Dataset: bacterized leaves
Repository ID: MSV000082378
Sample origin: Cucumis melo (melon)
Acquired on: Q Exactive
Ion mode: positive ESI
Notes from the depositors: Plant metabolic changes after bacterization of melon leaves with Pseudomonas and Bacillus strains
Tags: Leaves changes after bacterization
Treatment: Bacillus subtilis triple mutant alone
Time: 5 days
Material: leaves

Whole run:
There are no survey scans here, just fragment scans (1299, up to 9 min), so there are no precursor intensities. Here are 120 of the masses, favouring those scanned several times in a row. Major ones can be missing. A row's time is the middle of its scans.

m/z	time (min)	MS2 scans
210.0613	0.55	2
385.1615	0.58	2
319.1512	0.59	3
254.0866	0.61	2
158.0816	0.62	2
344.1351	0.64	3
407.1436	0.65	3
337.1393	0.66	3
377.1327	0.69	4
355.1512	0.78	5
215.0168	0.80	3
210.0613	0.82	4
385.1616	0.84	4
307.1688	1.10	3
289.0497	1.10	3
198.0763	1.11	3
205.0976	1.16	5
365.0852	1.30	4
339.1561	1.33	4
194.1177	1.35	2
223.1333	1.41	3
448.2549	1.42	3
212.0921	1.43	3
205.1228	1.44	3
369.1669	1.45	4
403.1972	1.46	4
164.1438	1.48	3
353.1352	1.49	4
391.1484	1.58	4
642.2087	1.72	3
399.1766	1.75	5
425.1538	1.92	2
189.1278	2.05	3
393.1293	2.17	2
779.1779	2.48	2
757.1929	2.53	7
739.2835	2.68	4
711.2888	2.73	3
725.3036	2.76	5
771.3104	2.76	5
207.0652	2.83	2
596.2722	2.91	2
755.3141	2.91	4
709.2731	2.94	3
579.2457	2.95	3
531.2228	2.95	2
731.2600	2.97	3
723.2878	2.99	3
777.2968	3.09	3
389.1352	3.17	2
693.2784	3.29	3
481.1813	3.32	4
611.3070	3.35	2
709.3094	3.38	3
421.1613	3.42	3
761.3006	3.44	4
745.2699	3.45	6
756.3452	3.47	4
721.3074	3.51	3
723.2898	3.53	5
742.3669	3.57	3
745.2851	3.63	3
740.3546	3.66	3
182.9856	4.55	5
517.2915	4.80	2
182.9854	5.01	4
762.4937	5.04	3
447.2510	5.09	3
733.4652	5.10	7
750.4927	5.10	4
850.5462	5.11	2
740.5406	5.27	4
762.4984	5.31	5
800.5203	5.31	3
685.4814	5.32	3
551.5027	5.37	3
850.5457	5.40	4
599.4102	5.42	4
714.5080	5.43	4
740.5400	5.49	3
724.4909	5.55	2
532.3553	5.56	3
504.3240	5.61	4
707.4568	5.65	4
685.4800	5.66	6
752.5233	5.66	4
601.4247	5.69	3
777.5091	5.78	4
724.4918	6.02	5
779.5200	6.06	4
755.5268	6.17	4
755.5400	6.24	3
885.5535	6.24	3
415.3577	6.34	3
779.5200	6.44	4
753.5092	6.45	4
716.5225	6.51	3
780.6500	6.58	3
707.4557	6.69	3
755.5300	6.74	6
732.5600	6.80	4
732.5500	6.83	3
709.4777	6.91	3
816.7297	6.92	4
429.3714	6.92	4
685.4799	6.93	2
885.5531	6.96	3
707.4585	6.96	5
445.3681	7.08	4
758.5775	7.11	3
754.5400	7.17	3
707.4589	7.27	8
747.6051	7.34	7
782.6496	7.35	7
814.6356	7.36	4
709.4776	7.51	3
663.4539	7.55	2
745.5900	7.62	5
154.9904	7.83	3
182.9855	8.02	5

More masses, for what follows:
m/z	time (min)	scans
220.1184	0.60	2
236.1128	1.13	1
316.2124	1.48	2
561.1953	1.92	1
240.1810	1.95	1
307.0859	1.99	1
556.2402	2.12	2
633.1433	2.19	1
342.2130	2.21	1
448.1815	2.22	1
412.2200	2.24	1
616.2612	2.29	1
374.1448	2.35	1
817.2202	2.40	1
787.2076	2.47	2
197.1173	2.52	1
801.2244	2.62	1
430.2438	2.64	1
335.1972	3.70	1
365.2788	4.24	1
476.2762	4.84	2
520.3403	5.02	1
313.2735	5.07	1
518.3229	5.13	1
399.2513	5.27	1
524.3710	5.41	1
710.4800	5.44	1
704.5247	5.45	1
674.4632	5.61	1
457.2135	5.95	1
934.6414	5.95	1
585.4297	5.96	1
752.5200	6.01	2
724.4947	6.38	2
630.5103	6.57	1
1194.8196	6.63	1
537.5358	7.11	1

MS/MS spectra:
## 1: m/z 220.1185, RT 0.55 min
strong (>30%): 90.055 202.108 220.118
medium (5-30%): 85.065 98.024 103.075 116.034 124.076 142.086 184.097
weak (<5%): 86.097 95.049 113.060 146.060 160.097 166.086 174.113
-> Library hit: pantothenic acid; C9H17NO5; [M+H]+; CC(C)(CO)C(O)C(=O)NCCC(=O)O.
Peaks: m/z 220.118 C9H18NO5+ (precursor) | m/z 202.108 C9H16NO4+ loss of H2O | m/z 184.097 C9H14NO3+ loss of 2 H2O | m/z 174.113 C8H16NO3+ loss of CH2O2 | m/z 166.086 C9H12NO2+ loss of 3 H2O | m/z 160.097 C7H14NO3+ (piece *CNC(=O)C(O)C(C)(C)CO) | m/z 142.086 C7H12NO2+ loss of C2H6O3 | m/z 124.076 C7H10NO+ | m/z 116.034 C4H6NO3+ (piece *C(=O)NCCC(=O)O) | m/z 113.060 C6H9O2+ | m/z 103.075 C5H11O2+ (piece *C(O)C(C)(C)CO) | m/z 98.024 C4H4NO2+ | m/z 95.049 C6H7O+ | m/z 90.055 C3H8NO2+ | m/z 86.097 C5H12N+ | m/z 85.065 C5H9O+

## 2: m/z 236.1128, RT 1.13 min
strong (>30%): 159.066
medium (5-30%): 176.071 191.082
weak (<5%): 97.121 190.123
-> [M+NH4]+ of C9H14O6, probably triacetin, CC(=O)OCC(COC(C)=O)OC(C)=O. This scan alone may not settle the call. Estimated probability 0.76.
Chance of each structure for C9H14O6 [M+NH4]+: triacetin, CC(=O)OCC(COC(C)=O)OC(C)=O: 76% | 1,1-diacetyloxypropan-2-yl acetate, CC(=O)OC(C)C(OC(C)=O)OC(C)=O: 4% | other: 20%
Peaks: m/z 159.066 C7H11O4+ loss of C2H7NO2

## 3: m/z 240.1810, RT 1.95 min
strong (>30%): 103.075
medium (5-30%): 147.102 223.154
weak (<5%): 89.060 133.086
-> Best structure, with high confidence: Tetraglyme, COCCOCCOCCOCCOC (C10H22O5, [M+NH4]+). Estimated probability 0.97.
Chance of each structure for C10H22O5 [M+NH4]+: Tetraglyme, COCCOCCOCCOCCOC: 97% | other: 3%
Peaks: m/z 223.154 C10H23O5+ loss of NH3 | m/z 147.102 C7H15O3+ (piece *CCOCCOCCOC) | m/z 103.075 C5H11O2+ (piece *CCOCCOC)

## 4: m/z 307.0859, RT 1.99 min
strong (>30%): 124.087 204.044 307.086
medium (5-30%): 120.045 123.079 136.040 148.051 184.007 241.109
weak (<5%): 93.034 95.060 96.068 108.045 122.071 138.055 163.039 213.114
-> [M+H]+ of C13H14N4O3S, probably Cc1cc(C)nc(NS(=O)(=O)c2ccc(NC=O)cc2)n1. Estimated probability 0.73. Class: Benzene and substituted derivatives.
Chance of each structure for C13H14N4O3S [M+H]+: Cc1cc(C)nc(NS(=O)(=O)c2ccc(NC=O)cc2)n1: 73% | other: 27%
Peaks: m/z 307.086 C13H15N4O3S+ (precursor) | m/z 241.109 C13H13N4O+ loss of H2O2S | m/z 204.044 C6H10N3O3S+ | m/z 184.007 C7H6NO3S+ (piece *S(=O)(=O)c1ccc(NC=O)cc1) | m/z 163.039 C9H7O3+ | m/z 148.051 C7H6N3O+ | m/z 138.055 C7H8NO2+ | m/z 136.040 C7H6NO2+ | m/z 124.087 C6H10N3+ (piece *Nc1nc(C)cc(C)n1) | m/z 123.079 C6H9N3+• | m/z 122.071 C6H8N3+ (piece *Nc1nc(C)cc(C)n1) | m/z 120.045 C7H6NO+ (piece *c1ccc(NC=O)cc1) | m/z 108.045 C6H6NO+ | m/z 93.034 C6H5O+

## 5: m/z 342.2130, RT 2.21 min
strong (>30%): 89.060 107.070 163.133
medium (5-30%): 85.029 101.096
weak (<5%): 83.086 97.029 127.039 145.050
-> Likely CCCCOCCOCCOC1OC(CO)C(O)C(O)C1O or a close isomer (C14H28O8, [M+NH4]+). Estimated probability 0.74.
Peaks: m/z 163.133 C8H19O3+ | m/z 107.070 C4H11O3+ | m/z 101.096 C6H13O+ | m/z 89.060 C4H9O2+ | m/z 85.029 C4H5O2+

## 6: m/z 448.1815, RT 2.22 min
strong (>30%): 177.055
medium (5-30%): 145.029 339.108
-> Tentatively Regaloside F, COc1cc(C=CC(=O)OCC(O)COC2OC(CO)C(O)C(O)C2O)ccc1O or a related isomer (C19H26O11, [M+NH4]+). Estimated probability 0.52. Class: Glycerolipids.
Chance of each structure for C19H26O11 [M+NH4]+: Regaloside F, COc1cc(C=CC(=O)OCC(O)COC2OC(CO)C(O)C(O)C2O)ccc1O: 7% | COc1cc(C=CC(=O)OCC2OC(OCC(O)CO)C(O)C(O)C2O)ccc1O (in silico): 3% | other: 90%
Peaks: m/z 339.108 C16H19O8+ | m/z 177.055 C10H9O3+ | m/z 145.029 C9H5O2+

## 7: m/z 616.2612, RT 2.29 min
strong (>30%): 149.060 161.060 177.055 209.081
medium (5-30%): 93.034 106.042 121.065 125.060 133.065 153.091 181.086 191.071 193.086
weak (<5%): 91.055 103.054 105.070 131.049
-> Tentatively COc1cc(C=CCO)cc(OC)c1OC(CO)C(O)c1cc(OC)c(OC2OC(CO)C(O)C(O)C2O)c(OC)c1 or a related isomer (C28H38O14, [M+NH4]+). Estimated probability 0.52.
Chance of each structure for C28H38O14 [M+NH4]+: COc1cc(C=CCO)cc(OC)c1OC(CO)C(O)c1cc(OC)c(OC2OC(CO)C(O)C(O)C2O)c(OC)c1: 11% | COc1cc(C(O)C(COC2OC(CO)C(O)C(O)C2O)Oc2c(OC)cc(C=CCO)cc2OC)cc(OC)c1O: 9% | COc1cc(C(O)C(CO)Oc2c(OC)cc(C=CCOC3OC(CO)C(O)C(O)C3O)cc2OC)cc(OC)c1O: 4% | COc1cc(C(O)C(COC2C(O)OC(CO)C(O)C2O)Oc2c(OC)cc(C=CCO)cc2OC)cc(OC)c1O: 3% | other: 73%
Peaks: m/z 209.081 C11H13O4+ | m/z 193.086 C11H13O3+ | m/z 191.071 C11H11O3+ | m/z 181.086 C10H13O3+ | m/z 177.055 C10H9O3+ | m/z 161.060 C10H9O2+ | m/z 153.091 C9H13O2+ | m/z 149.060 C9H9O2+ | m/z 133.065 C9H9O+ | m/z 125.060 C7H9O2+ | m/z 121.065 C8H9O+ | m/z 105.070 C8H9+ | m/z 93.034 C6H5O+

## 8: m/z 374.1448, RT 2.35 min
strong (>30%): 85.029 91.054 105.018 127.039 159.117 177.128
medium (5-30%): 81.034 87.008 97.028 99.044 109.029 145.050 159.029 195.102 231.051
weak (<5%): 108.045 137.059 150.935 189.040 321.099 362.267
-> Tentatively O=C(O)CC(=O)OCC1OC(OCc2ccccc2)C(O)C(O)C1O or a related isomer (C16H20O9, [M+NH4]+). Estimated probability 0.64.
Peaks: m/z 231.051 C9H11O7+ | m/z 195.102 C11H15O3+ | m/z 177.128 C12H17O+ | m/z 159.117 C12H15+ | m/z 159.029 C6H7O5+ | m/z 145.050 C6H9O4+ | m/z 127.039 C6H7O3+ | m/z 109.029 C6H5O2+ | m/z 105.018 C3H5O4+ | m/z 99.044 C5H7O2+ | m/z 97.028 C5H5O2+ | m/z 91.054 C7H7+ | m/z 87.008 C3H3O3+ | m/z 85.029 C4H5O2+ | m/z 81.034 C5H5O+

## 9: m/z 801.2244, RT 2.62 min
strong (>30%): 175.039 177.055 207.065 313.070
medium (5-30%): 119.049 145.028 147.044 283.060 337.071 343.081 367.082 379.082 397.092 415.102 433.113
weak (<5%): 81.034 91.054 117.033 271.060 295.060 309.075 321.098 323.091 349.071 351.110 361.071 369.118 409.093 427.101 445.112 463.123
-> Tentatively 6'''-O-Sinapoylsaponarin, COc1cc(C=CC(=O)OCC2OC(Oc3cc4oc(-c5ccc(O)cc5)cc(=O)c4c(O)c3C3OC(CO)C(O)C(O)C3O)C(O)C(O)C2O)cc(OC)c1O or a related isomer (C38H40O19, [M+H]+). Estimated probability 0.52. Class: Flavonoids.
Chance of each structure for C38H40O19 [M+H]+: 6'''-O-Sinapoylsaponarin, COc1cc(C=CC(=O)OCC2OC(Oc3cc4oc(-c5ccc(O)cc5)cc(=O)c4c(O)c3C3OC(CO)C(O)C(O)C3O)C(O)C(O)C2O)cc(OC)c1O: 15% | 2''-O-(6-sinapoylglucosyl)isovitexin, COc1cc(C=CC(=O)OCC2OC(OC3C(c4c(O)cc5oc(-c6ccc(O)cc6)cc(=O)c5c4O)OC(CO)C(O)C3O)C(O)C(O)C2O)cc(OC)c1O: 9% | other: 76%
Peaks: m/z 463.123 C22H23O11+ | m/z 445.112 C22H21O10+ | m/z 433.113 C21H21O10+ | m/z 415.102 C21H19O9+ | m/z 397.092 C21H17O8+ | m/z 379.082 C21H15O7+ | m/z 367.082 C20H15O7+ | m/z 343.081 C18H15O7+ | m/z 337.071 C19H13O6+ | m/z 313.070 C17H13O6+ | m/z 283.060 C16H11O5+ | m/z 207.065 C11H11O4+ | m/z 177.055 C10H9O3+ | m/z 175.039 C10H7O3+ | m/z 147.044 C9H7O2+ | m/z 145.028 C9H5O2+ | m/z 119.049 C8H7O+

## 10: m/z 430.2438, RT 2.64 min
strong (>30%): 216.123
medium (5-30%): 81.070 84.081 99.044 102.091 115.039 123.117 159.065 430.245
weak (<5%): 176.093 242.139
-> [M+H]+ of C21H35NO8, probably COC(=O)CCC(=O)OCCN1C(C)(C)CC(OC(=O)CCC(=O)OC)CC1(C)C. Estimated probability 0.78. Class: Carboxylic acids and derivatives.
Chance of each structure for C21H35NO8 [M+H]+: COC(=O)CCC(=O)OCCN1C(C)(C)CC(OC(=O)CCC(=O)OC)CC1(C)C: 78% | other: 22%
Peaks: m/z 430.245 C21H36NO8+ (precursor) | m/z 242.139 C12H20NO4+ | m/z 216.123 C10H18NO4+ | m/z 159.065 C7H11O4+ (piece *CCOC(=O)CCC(=O)OC) | m/z 123.117 C9H15+ | m/z 115.039 C5H7O3+ (piece *C(=O)CCC(=O)OC) | m/z 102.091 C5H12NO+ | m/z 99.044 C5H7O2+ | m/z 84.081 C5H10N+ tetrahydropyridinium (piperidine type) | m/z 81.070 C6H9+

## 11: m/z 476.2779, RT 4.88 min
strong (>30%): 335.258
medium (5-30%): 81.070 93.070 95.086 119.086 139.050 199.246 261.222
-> [M+H]+ of LPE 18:3, C23H42NO7P (rule-based lipid annotation). The chain is known only by its carbons and double bonds.
Peaks: m/z 335.258 C21H35O3+ | m/z 261.222 C18H29O+ | m/z 119.086 C9H11+ | m/z 95.086 C7H11+ | m/z 93.070 C7H9+ | m/z 81.070 C6H9+

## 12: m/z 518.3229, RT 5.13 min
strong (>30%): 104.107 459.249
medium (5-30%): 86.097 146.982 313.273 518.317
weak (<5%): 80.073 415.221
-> [M+Na]+ of LPC 16:0, C24H50NO7P; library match, given at the level the spectrum supports.
Peaks: m/z 518.317 C24H50NNaO7P+ (precursor) | m/z 459.249 C21H41NaO7P+ loss of C3H9N | m/z 415.221 C19H37NaO6P+ | m/z 313.273 C19H37O3+ | m/z 146.982 C2H5NaO4P+ | m/z 104.107 C5H14NO+ | m/z 86.097 C5H12N+

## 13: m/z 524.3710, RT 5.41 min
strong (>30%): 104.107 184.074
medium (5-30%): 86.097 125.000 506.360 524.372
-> Fragments are those of a lysophosphatidylcholine. Mass fits LPC 18:0, C26H54NO7P, as [M+H]+. Branching and the place of the chain on the backbone are not determined.
Peaks: m/z 524.372 C26H55NO7P+ (precursor) | m/z 506.360 C26H53NO6P+ loss of H2O | m/z 184.074 C5H15NO4P+ | m/z 125.000 C2H6O4P+ | m/z 104.107 C5H14NO+ | m/z 86.097 C5H12N+

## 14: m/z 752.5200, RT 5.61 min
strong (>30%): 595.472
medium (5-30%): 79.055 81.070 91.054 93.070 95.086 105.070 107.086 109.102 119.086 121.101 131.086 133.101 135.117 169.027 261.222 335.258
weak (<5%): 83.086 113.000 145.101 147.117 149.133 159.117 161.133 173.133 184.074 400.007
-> Tentatively CCC=CCC=CCC=CCC=CCCCCC(=O)OC(COC(=O)CCCCCCCC=CCC=CCCCCCC)COP(=O)(O)OCC or a related isomer (C42H71O8P, [M+NH4]+). Estimated probability 0.52.
Peaks: m/z 335.258 C21H35O3+ | m/z 261.222 C18H29O+ | m/z 169.027 C4H10O5P+ | m/z 147.117 C11H15+ | m/z 135.117 C10H15+ | m/z 133.101 C10H13+ | m/z 131.086 C10H11+ | m/z 121.101 C9H13+ | m/z 119.086 C9H11+ | m/z 109.102 C8H13+ | m/z 107.086 C8H11+ | m/z 105.070 C8H9+ | m/z 95.086 C7H11+ | m/z 93.070 C7H9+ | m/z 91.054 C7H7+ | m/z 81.070 C6H9+ | m/z 79.055 C6H7+

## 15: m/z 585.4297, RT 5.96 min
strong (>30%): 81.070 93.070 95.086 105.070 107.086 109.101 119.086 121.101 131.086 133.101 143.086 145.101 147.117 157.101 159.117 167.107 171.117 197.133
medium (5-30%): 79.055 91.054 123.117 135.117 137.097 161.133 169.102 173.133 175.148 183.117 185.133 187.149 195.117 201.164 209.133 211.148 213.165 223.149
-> Formula C40H56O3, ion [M+H]+. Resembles Antheraxanthin (CC(C=CC=C(C)C=CC1=C(C)CC(O)CC1(C)C)=CC=CC=C(C)C=CC=C(C)C=CC12OC1(C)CC(O)CC2(C)C) but not peak for peak; possibly an isomer.
Peaks: m/z 223.149 C17H19+ | m/z 211.148 C16H19+ | m/z 209.133 C16H17+ | m/z 201.164 C15H21+ | m/z 197.133 C15H17+ | m/z 195.117 C15H15+ | m/z 187.149 C14H19+ | m/z 185.133 C14H17+ | m/z 183.117 C14H15+ | m/z 175.148 C13H19+ | m/z 173.133 C13H17+ | m/z 171.117 C13H15+ | m/z 169.102 C13H13+ | m/z 161.133 C12H17+ | m/z 159.117 C12H15+ | m/z 157.101 C12H13+ | m/z 147.117 C11H15+ | m/z 145.101 C11H13+ | m/z 143.086 C11H11+ | m/z 135.117 C10H15+ | m/z 133.101 C10H13+ | m/z 131.086 C10H11+ | m/z 121.101 C9H13+ | m/z 119.086 C9H11+ | m/z 109.101 C8H13+ | m/z 107.086 C8H11+ | m/z 105.070 C8H9+ | m/z 95.086 C7H11+ | m/z 93.070 C7H9+

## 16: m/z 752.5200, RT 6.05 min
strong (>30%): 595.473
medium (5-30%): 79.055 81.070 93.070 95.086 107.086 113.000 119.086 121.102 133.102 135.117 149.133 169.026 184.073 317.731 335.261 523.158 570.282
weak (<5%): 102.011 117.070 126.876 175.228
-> Tentatively PE-NMe(14:1(9Z)/20:1(11Z)), CCCCC=CCCCCCCCC(=O)OCC(COP(=O)(O)OCCNC)OC(=O)CCCCCCCCCC=CCCCCCCCC or a related isomer (C40H76NO8P, [M+Na]+). This ion alone may not settle the call. Estimated probability 0.52.
Peaks: m/z 149.133 C11H17+ | m/z 135.117 C10H15+ | m/z 133.102 C10H13+ | m/z 121.102 C9H13+ | m/z 119.086 C9H11+ | m/z 117.070 C9H9+ | m/z 107.086 C8H11+ | m/z 95.086 C7H11+ | m/z 93.070 C7H9+ | m/z 81.070 C6H9+ | m/z 79.055 C6H7+

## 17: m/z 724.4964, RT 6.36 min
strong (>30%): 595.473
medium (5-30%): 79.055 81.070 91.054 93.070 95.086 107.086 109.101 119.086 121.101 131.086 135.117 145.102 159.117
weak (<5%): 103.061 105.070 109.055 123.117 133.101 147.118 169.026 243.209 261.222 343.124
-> Likely CCC=CCC=CCC=CCCCCCCCC(=O)OCC(COP(=O)(O)OC)OC(=O)CCCCCCCC=CCC=CCC=CCC or a close isomer (C40H67O8P, [M+NH4]+). Estimated probability 0.80.
Peaks: m/z 261.222 C18H29O+ | m/z 169.026 C4H10O5P+ | m/z 159.117 C12H15+ | m/z 145.102 C11H13+ | m/z 135.117 C10H15+ | m/z 133.101 C10H13+ | m/z 131.086 C10H11+ | m/z 121.101 C9H13+ | m/z 119.086 C9H11+ | m/z 109.101 C8H13+ | m/z 107.086 C8H11+ | m/z 105.070 C8H9+ | m/z 95.086 C7H11+ | m/z 93.070 C7H9+ | m/z 91.054 C7H7+ | m/z 81.070 C6H9+ | m/z 79.055 C6H7+

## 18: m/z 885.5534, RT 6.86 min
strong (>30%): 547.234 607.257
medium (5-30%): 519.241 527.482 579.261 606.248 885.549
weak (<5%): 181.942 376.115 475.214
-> Tentatively Pheophytin-b, C=Cc1c(C)c2cc3nc(c4c5[nH]c(cc6nc(cc1[nH]2)C(C=O)=C6CC)c(C)c5C(=O)C4C(=O)OC)C(CCC(=O)OCC=C(C)CCCC(C)CCCC(C)CCCC(C)C)C3C or a related isomer (C55H72N4O6, [M+H]+). Estimated probability 0.66.
Peaks: m/z 885.549 C55H73N4O6+ (precursor) | m/z 607.257 C35H35N4O6+ | m/z 606.248 C35H34N4O6+• | m/z 579.261 C34H35N4O5+ | m/z 547.234 C33H31N4O4+ | m/z 527.482 C36H63O2+ | m/z 519.241 C32H31N4O3+

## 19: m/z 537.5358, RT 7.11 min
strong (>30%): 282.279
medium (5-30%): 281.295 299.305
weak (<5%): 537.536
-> Likely N-[2-(hexadecanoylamino)ethyl]hexadecanamide, CCCCCCCCCCCCCCCC(=O)NCCNC(=O)CCCCCCCCCCCCCCC or a close isomer (C34H68N2O2, [M+H]+). Estimated probability 0.73. Class: Fatty Acyls.
Peaks: m/z 537.536 C34H69N2O2+ (precursor) | m/z 299.305 C18H39N2O+ | m/z 282.279 C18H36NO+ | m/z 281.295 C18H37N2+

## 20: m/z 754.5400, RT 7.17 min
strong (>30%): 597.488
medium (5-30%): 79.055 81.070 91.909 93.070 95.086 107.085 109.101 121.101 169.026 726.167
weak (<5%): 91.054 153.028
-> Probably PA 39:5, C42H73O8P, as [M+NH4]+. Estimated probability 0.81.
Peaks: m/z 169.026 C4H10O5P+ | m/z 121.101 C9H13+ | m/z 109.101 C8H13+ | m/z 107.085 C8H11+ | m/z 95.086 C7H11+ | m/z 93.070 C7H9+ | m/z 91.054 C7H7+ | m/z 81.070 C6H9+ | m/z 79.055 C6H7+

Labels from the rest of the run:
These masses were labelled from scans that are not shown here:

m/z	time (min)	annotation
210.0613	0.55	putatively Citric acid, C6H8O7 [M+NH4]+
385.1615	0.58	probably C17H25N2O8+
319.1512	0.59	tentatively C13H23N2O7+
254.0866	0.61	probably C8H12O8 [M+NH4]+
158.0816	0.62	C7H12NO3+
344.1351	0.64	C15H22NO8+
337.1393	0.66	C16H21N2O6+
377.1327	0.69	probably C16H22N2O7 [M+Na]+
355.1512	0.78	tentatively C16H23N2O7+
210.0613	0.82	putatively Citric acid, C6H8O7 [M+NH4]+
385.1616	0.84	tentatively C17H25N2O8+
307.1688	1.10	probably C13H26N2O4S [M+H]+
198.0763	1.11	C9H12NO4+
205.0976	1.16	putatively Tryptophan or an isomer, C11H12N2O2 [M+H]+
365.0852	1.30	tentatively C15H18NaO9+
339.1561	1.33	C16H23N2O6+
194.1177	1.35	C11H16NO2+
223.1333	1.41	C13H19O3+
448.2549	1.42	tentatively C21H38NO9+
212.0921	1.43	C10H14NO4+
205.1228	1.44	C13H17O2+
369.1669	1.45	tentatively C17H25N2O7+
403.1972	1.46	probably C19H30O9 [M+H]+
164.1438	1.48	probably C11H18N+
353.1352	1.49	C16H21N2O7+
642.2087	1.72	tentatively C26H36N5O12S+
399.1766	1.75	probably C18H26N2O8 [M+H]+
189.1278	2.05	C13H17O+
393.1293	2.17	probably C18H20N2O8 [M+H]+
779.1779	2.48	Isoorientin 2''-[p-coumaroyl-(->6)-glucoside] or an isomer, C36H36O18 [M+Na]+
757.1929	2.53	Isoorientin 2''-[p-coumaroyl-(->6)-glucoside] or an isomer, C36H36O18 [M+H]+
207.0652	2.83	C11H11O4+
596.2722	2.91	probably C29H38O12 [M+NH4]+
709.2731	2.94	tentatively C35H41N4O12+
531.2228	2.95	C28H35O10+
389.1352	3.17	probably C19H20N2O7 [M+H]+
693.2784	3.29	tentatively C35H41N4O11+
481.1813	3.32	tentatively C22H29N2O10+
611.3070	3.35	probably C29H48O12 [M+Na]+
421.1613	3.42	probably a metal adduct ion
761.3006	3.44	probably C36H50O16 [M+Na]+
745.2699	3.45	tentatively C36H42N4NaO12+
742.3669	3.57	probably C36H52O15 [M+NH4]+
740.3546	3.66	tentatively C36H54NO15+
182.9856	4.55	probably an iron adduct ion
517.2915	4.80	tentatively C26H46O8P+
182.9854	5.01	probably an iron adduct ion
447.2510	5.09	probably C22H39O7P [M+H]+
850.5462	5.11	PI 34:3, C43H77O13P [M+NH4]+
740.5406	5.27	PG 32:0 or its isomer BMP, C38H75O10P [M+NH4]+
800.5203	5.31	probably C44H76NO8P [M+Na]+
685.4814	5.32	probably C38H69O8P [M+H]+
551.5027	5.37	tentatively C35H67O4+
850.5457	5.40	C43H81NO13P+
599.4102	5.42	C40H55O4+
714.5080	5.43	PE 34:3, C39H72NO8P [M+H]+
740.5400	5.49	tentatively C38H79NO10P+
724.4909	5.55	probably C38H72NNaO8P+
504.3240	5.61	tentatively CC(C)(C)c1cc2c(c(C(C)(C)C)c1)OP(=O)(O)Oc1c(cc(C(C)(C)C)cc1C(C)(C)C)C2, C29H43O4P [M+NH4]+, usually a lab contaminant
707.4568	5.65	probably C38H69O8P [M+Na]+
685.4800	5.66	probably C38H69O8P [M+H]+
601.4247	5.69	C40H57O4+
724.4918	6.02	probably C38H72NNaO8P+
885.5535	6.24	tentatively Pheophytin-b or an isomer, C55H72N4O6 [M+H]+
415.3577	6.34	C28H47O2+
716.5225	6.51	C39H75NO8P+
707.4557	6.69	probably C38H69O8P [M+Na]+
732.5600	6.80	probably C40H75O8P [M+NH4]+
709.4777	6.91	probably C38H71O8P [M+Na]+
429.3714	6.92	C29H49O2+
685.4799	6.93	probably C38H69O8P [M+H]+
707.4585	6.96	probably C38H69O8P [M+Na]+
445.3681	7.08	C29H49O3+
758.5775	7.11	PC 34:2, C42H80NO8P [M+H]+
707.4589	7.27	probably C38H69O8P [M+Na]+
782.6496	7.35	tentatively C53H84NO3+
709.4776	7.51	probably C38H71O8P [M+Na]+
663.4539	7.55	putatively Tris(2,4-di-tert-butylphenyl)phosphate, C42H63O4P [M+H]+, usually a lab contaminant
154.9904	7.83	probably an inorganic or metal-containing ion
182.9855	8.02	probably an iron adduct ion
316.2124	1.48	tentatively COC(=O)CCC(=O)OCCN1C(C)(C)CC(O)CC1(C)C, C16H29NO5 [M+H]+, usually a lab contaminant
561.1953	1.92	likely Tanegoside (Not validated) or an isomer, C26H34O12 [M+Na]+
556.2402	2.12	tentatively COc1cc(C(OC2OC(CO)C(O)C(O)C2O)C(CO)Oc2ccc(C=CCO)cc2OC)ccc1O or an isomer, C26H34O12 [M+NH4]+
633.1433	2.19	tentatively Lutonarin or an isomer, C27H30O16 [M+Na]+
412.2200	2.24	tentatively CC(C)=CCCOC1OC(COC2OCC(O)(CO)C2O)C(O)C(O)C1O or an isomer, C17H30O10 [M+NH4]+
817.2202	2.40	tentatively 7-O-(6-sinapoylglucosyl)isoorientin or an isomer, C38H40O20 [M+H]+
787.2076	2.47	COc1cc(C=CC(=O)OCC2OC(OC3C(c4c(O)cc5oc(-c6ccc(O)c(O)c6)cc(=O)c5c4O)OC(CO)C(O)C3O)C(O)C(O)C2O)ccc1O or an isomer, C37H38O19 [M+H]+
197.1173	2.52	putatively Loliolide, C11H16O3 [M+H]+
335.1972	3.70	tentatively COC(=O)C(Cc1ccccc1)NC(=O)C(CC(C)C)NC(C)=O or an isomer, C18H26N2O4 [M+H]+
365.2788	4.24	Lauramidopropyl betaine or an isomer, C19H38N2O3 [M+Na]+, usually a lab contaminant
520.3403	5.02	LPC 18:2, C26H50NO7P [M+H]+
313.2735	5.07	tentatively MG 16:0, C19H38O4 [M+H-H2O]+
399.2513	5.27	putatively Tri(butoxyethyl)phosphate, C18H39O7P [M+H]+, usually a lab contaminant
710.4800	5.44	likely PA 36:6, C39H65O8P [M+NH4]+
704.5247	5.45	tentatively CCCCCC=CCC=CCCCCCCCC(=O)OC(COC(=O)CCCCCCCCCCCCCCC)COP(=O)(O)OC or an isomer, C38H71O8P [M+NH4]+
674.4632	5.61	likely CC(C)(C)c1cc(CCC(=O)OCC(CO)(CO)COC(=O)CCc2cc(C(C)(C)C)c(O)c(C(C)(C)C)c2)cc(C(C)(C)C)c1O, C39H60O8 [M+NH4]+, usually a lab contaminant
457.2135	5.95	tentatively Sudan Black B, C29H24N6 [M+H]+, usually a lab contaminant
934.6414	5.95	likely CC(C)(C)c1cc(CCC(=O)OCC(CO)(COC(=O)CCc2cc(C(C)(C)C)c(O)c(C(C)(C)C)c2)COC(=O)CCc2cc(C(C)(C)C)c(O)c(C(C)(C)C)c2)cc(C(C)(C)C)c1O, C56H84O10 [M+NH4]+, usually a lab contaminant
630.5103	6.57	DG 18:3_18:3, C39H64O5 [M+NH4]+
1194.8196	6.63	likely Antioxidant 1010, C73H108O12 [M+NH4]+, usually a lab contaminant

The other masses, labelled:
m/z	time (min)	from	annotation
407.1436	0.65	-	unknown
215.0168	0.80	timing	probably [M+Na]+ of the molecule that gives 210.0613 (putatively Citric acid)
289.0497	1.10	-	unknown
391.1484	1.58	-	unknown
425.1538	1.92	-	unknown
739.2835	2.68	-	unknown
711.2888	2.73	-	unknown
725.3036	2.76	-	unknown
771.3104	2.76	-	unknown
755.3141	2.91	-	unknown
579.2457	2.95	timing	probably [M+H]+ of the molecule that gives 596.2722 (C29H38O12)
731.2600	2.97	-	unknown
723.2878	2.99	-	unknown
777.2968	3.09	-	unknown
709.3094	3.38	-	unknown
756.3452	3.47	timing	probably [M+NH4]+ of the molecule that gives 761.3006 (C36H50O16)
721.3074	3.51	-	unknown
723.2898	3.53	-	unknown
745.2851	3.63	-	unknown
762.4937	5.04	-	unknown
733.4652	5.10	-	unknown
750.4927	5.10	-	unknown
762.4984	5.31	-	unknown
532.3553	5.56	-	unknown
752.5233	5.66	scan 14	tentatively CCC=CCC=CCC=CCC=CCCCCC(=O)OC(COC(=O)CCCCCCCC=CCC=CCCCCCC)COP(=O)(O)OCC or an isomer, C42H71O8P [M+NH4]+
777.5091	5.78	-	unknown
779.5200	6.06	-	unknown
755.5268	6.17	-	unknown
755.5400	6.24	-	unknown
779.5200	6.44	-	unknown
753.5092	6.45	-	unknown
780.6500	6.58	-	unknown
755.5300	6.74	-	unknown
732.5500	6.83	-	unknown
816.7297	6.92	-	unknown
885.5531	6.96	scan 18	tentatively Pheophytin-b or an isomer, C55H72N4O6 [M+H]+
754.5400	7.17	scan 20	likely PA 39:5, C42H73O8P [M+NH4]+
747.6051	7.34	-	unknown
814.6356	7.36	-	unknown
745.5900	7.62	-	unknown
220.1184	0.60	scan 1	putatively pantothenic acid, C9H17NO5 [M+H]+
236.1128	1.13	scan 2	likely triacetin, C9H14O6 [M+NH4]+
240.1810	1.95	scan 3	Tetraglyme, C10H22O5 [M+NH4]+, usually a lab contaminant
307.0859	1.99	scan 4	likely Cc1cc(C)nc(NS(=O)(=O)c2ccc(NC=O)cc2)n1, C13H14N4O3S [M+H]+
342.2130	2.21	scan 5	likely CCCCOCCOCCOC1OC(CO)C(O)C(O)C1O or an isomer, C14H28O8 [M+NH4]+, usually a lab contaminant
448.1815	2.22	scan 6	tentatively Regaloside F or an isomer, C19H26O11 [M+NH4]+
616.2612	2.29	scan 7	tentatively COc1cc(C=CCO)cc(OC)c1OC(CO)C(O)c1cc(OC)c(OC2OC(CO)C(O)C(O)C2O)c(OC)c1 or an isomer, C28H38O14 [M+NH4]+
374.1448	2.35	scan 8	tentatively O=C(O)CC(=O)OCC1OC(OCc2ccccc2)C(O)C(O)C1O or an isomer, C16H20O9 [M+NH4]+
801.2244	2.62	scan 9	tentatively 6'''-O-Sinapoylsaponarin or an isomer, C38H40O19 [M+H]+
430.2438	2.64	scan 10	likely COC(=O)CCC(=O)OCCN1C(C)(C)CC(OC(=O)CCC(=O)OC)CC1(C)C, C21H35NO8 [M+H]+, usually a lab contaminant
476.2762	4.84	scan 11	LPE 18:3, C23H42NO7P [M+H]+
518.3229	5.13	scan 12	putatively LPC 16:0, C24H50NO7P [M+Na]+
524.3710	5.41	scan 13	LPC 18:0, C26H54NO7P [M+H]+
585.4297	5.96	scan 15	tentatively Antheraxanthin or an isomer, C40H56O3 [M+H]+
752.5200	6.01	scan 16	tentatively PE-NMe(14:1(9Z)/20:1(11Z)) or an isomer, C40H76NO8P [M+Na]+
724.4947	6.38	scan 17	likely CCC=CCC=CCC=CCCCCCCCC(=O)OCC(COP(=O)(O)OC)OC(=O)CCCCCCCC=CCC=CCC=CCC or an isomer, C40H67O8P [M+NH4]+
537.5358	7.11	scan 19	likely N-[2-(hexadecanoylamino)ethyl]hexadecanamide or an isomer, C34H68N2O2 [M+H]+, usually a lab contaminant

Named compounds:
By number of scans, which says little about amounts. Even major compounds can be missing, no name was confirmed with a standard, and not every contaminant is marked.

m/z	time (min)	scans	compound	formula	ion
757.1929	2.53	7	Isoorientin 2''-[p-coumaroyl-(->6)-glucoside] or an isomer	C36H36O18	[M+H]+
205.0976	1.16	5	putatively Tryptophan or an isomer	C11H12N2O2	[M+H]+
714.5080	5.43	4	PE 34:3	C39H72NO8P	[M+H]+
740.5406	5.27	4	PG 32:0 or its isomer BMP	C38H75O10P	[M+NH4]+
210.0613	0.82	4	putatively Citric acid	C6H8O7	[M+NH4]+
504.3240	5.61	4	tentatively CC(C)(C)c1cc2c(c(C(C)(C)C)c1)OP(=O)(O)Oc1c(cc(C(C)(C)C)cc1C(C)(C)C)C2, usually a lab contaminant	C29H43O4P	[M+NH4]+
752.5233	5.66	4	tentatively CCC=CCC=CCC=CCC=CCCCCC(=O)OC(COC(=O)CCCCCCCC=CCC=CCCCCCC)COP(=O)(O)OCC or an isomer	C42H71O8P	[M+NH4]+
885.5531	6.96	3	tentatively Pheophytin-b or an isomer	C55H72N4O6	[M+H]+
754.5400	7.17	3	likely PA 39:5	C42H73O8P	[M+NH4]+
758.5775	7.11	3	PC 34:2	C42H80NO8P	[M+H]+
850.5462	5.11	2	PI 34:3	C43H77O13P	[M+NH4]+
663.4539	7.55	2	putatively Tris(2,4-di-tert-butylphenyl)phosphate, usually a lab contaminant	C42H63O4P	[M+H]+
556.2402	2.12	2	tentatively COc1cc(C(OC2OC(CO)C(O)C(O)C2O)C(CO)Oc2ccc(C=CCO)cc2OC)ccc1O or an isomer	C26H34O12	[M+NH4]+
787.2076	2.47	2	COc1cc(C=CC(=O)OCC2OC(OC3C(c4c(O)cc5oc(-c6ccc(O)c(O)c6)cc(=O)c5c4O)OC(CO)C(O)C3O)C(O)C(O)C2O)ccc1O or an isomer	C37H38O19	[M+H]+
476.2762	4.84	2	LPE 18:3	C23H42NO7P	[M+H]+
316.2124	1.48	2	tentatively COC(=O)CCC(=O)OCCN1C(C)(C)CC(O)CC1(C)C, usually a lab contaminant	C16H29NO5	[M+H]+
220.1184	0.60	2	putatively pantothenic acid	C9H17NO5	[M+H]+
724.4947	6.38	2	likely CCC=CCC=CCC=CCCCCCCCC(=O)OCC(COP(=O)(O)OC)OC(=O)CCCCCCCC=CCC=CCC=CCC or an isomer	C40H67O8P	[M+NH4]+
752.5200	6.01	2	tentatively PE-NMe(14:1(9Z)/20:1(11Z)) or an isomer	C40H76NO8P	[M+Na]+
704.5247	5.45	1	tentatively CCCCCC=CCC=CCCCCCCCC(=O)OC(COC(=O)CCCCCCCCCCCCCCC)COP(=O)(O)OC or an isomer	C38H71O8P	[M+NH4]+
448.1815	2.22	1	tentatively Regaloside F or an isomer	C19H26O11	[M+NH4]+
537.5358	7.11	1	likely N-[2-(hexadecanoylamino)ethyl]hexadecanamide or an isomer, usually a lab contaminant	C34H68N2O2	[M+H]+
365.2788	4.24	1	Lauramidopropyl betaine or an isomer, usually a lab contaminant	C19H38N2O3	[M+Na]+
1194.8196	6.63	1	likely Antioxidant 1010, usually a lab contaminant	C73H108O12	[M+NH4]+
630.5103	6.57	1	DG 18:3_18:3	C39H64O5	[M+NH4]+
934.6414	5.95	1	likely CC(C)(C)c1cc(CCC(=O)OCC(CO)(COC(=O)CCc2cc(C(C)(C)C)c(O)c(C(C)(C)C)c2)COC(=O)CCc2cc(C(C)(C)C)c(O)c(C(C)(C)C)c2)cc(C(C)(C)C)c1O, usually a lab contaminant	C56H84O10	[M+NH4]+
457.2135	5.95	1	tentatively Sudan Black B, usually a lab contaminant	C29H24N6	[M+H]+
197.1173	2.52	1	putatively Loliolide	C11H16O3	[M+H]+
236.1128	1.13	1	likely triacetin	C9H14O6	[M+NH4]+
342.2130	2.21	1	likely CCCCOCCOCCOC1OC(CO)C(O)C(O)C1O or an isomer, usually a lab contaminant	C14H28O8	[M+NH4]+
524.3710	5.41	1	LPC 18:0	C26H54NO7P	[M+H]+
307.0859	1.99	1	likely Cc1cc(C)nc(NS(=O)(=O)c2ccc(NC=O)cc2)n1	C13H14N4O3S	[M+H]+
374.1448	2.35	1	tentatively O=C(O)CC(=O)OCC1OC(OCc2ccccc2)C(O)C(O)C1O or an isomer	C16H20O9	[M+NH4]+
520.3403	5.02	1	LPC 18:2	C26H50NO7P	[M+H]+
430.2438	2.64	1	likely COC(=O)CCC(=O)OCCN1C(C)(C)CC(OC(=O)CCC(=O)OC)CC1(C)C, usually a lab contaminant	C21H35NO8	[M+H]+
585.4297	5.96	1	tentatively Antheraxanthin or an isomer	C40H56O3	[M+H]+
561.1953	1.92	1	likely Tanegoside (Not validated) or an isomer	C26H34O12	[M+Na]+
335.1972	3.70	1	tentatively COC(=O)C(Cc1ccccc1)NC(=O)C(CC(C)C)NC(C)=O or an isomer	C18H26N2O4	[M+H]+
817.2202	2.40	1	tentatively 7-O-(6-sinapoylglucosyl)isoorientin or an isomer	C38H40O20	[M+H]+
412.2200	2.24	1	tentatively CC(C)=CCCOC1OC(COC2OCC(O)(CO)C2O)C(O)C(O)C1O or an isomer	C17H30O10	[M+NH4]+
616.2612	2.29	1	tentatively COc1cc(C=CCO)cc(OC)c1OC(CO)C(O)c1cc(OC)c(OC2OC(CO)C(O)C(O)C2O)c(OC)c1 or an isomer	C28H38O14	[M+NH4]+
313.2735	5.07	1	tentatively MG 16:0	C19H38O4	[M+H-H2O]+
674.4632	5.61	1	likely CC(C)(C)c1cc(CCC(=O)OCC(CO)(CO)COC(=O)CCc2cc(C(C)(C)C)c(O)c(C(C)(C)C)c2)cc(C(C)(C)C)c1O, usually a lab contaminant	C39H60O8	[M+NH4]+
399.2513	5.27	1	putatively Tri(butoxyethyl)phosphate, usually a lab contaminant	C18H39O7P	[M+H]+
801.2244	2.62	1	tentatively 6'''-O-Sinapoylsaponarin or an isomer	C38H40O19	[M+H]+
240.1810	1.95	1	Tetraglyme, usually a lab contaminant	C10H22O5	[M+NH4]+
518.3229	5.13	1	putatively LPC 16:0	C24H50NO7P	[M+Na]+
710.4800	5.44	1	likely PA 36:6	C39H65O8P	[M+NH4]+
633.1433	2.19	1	tentatively Lutonarin or an isomer	C27H30O16	[M+Na]+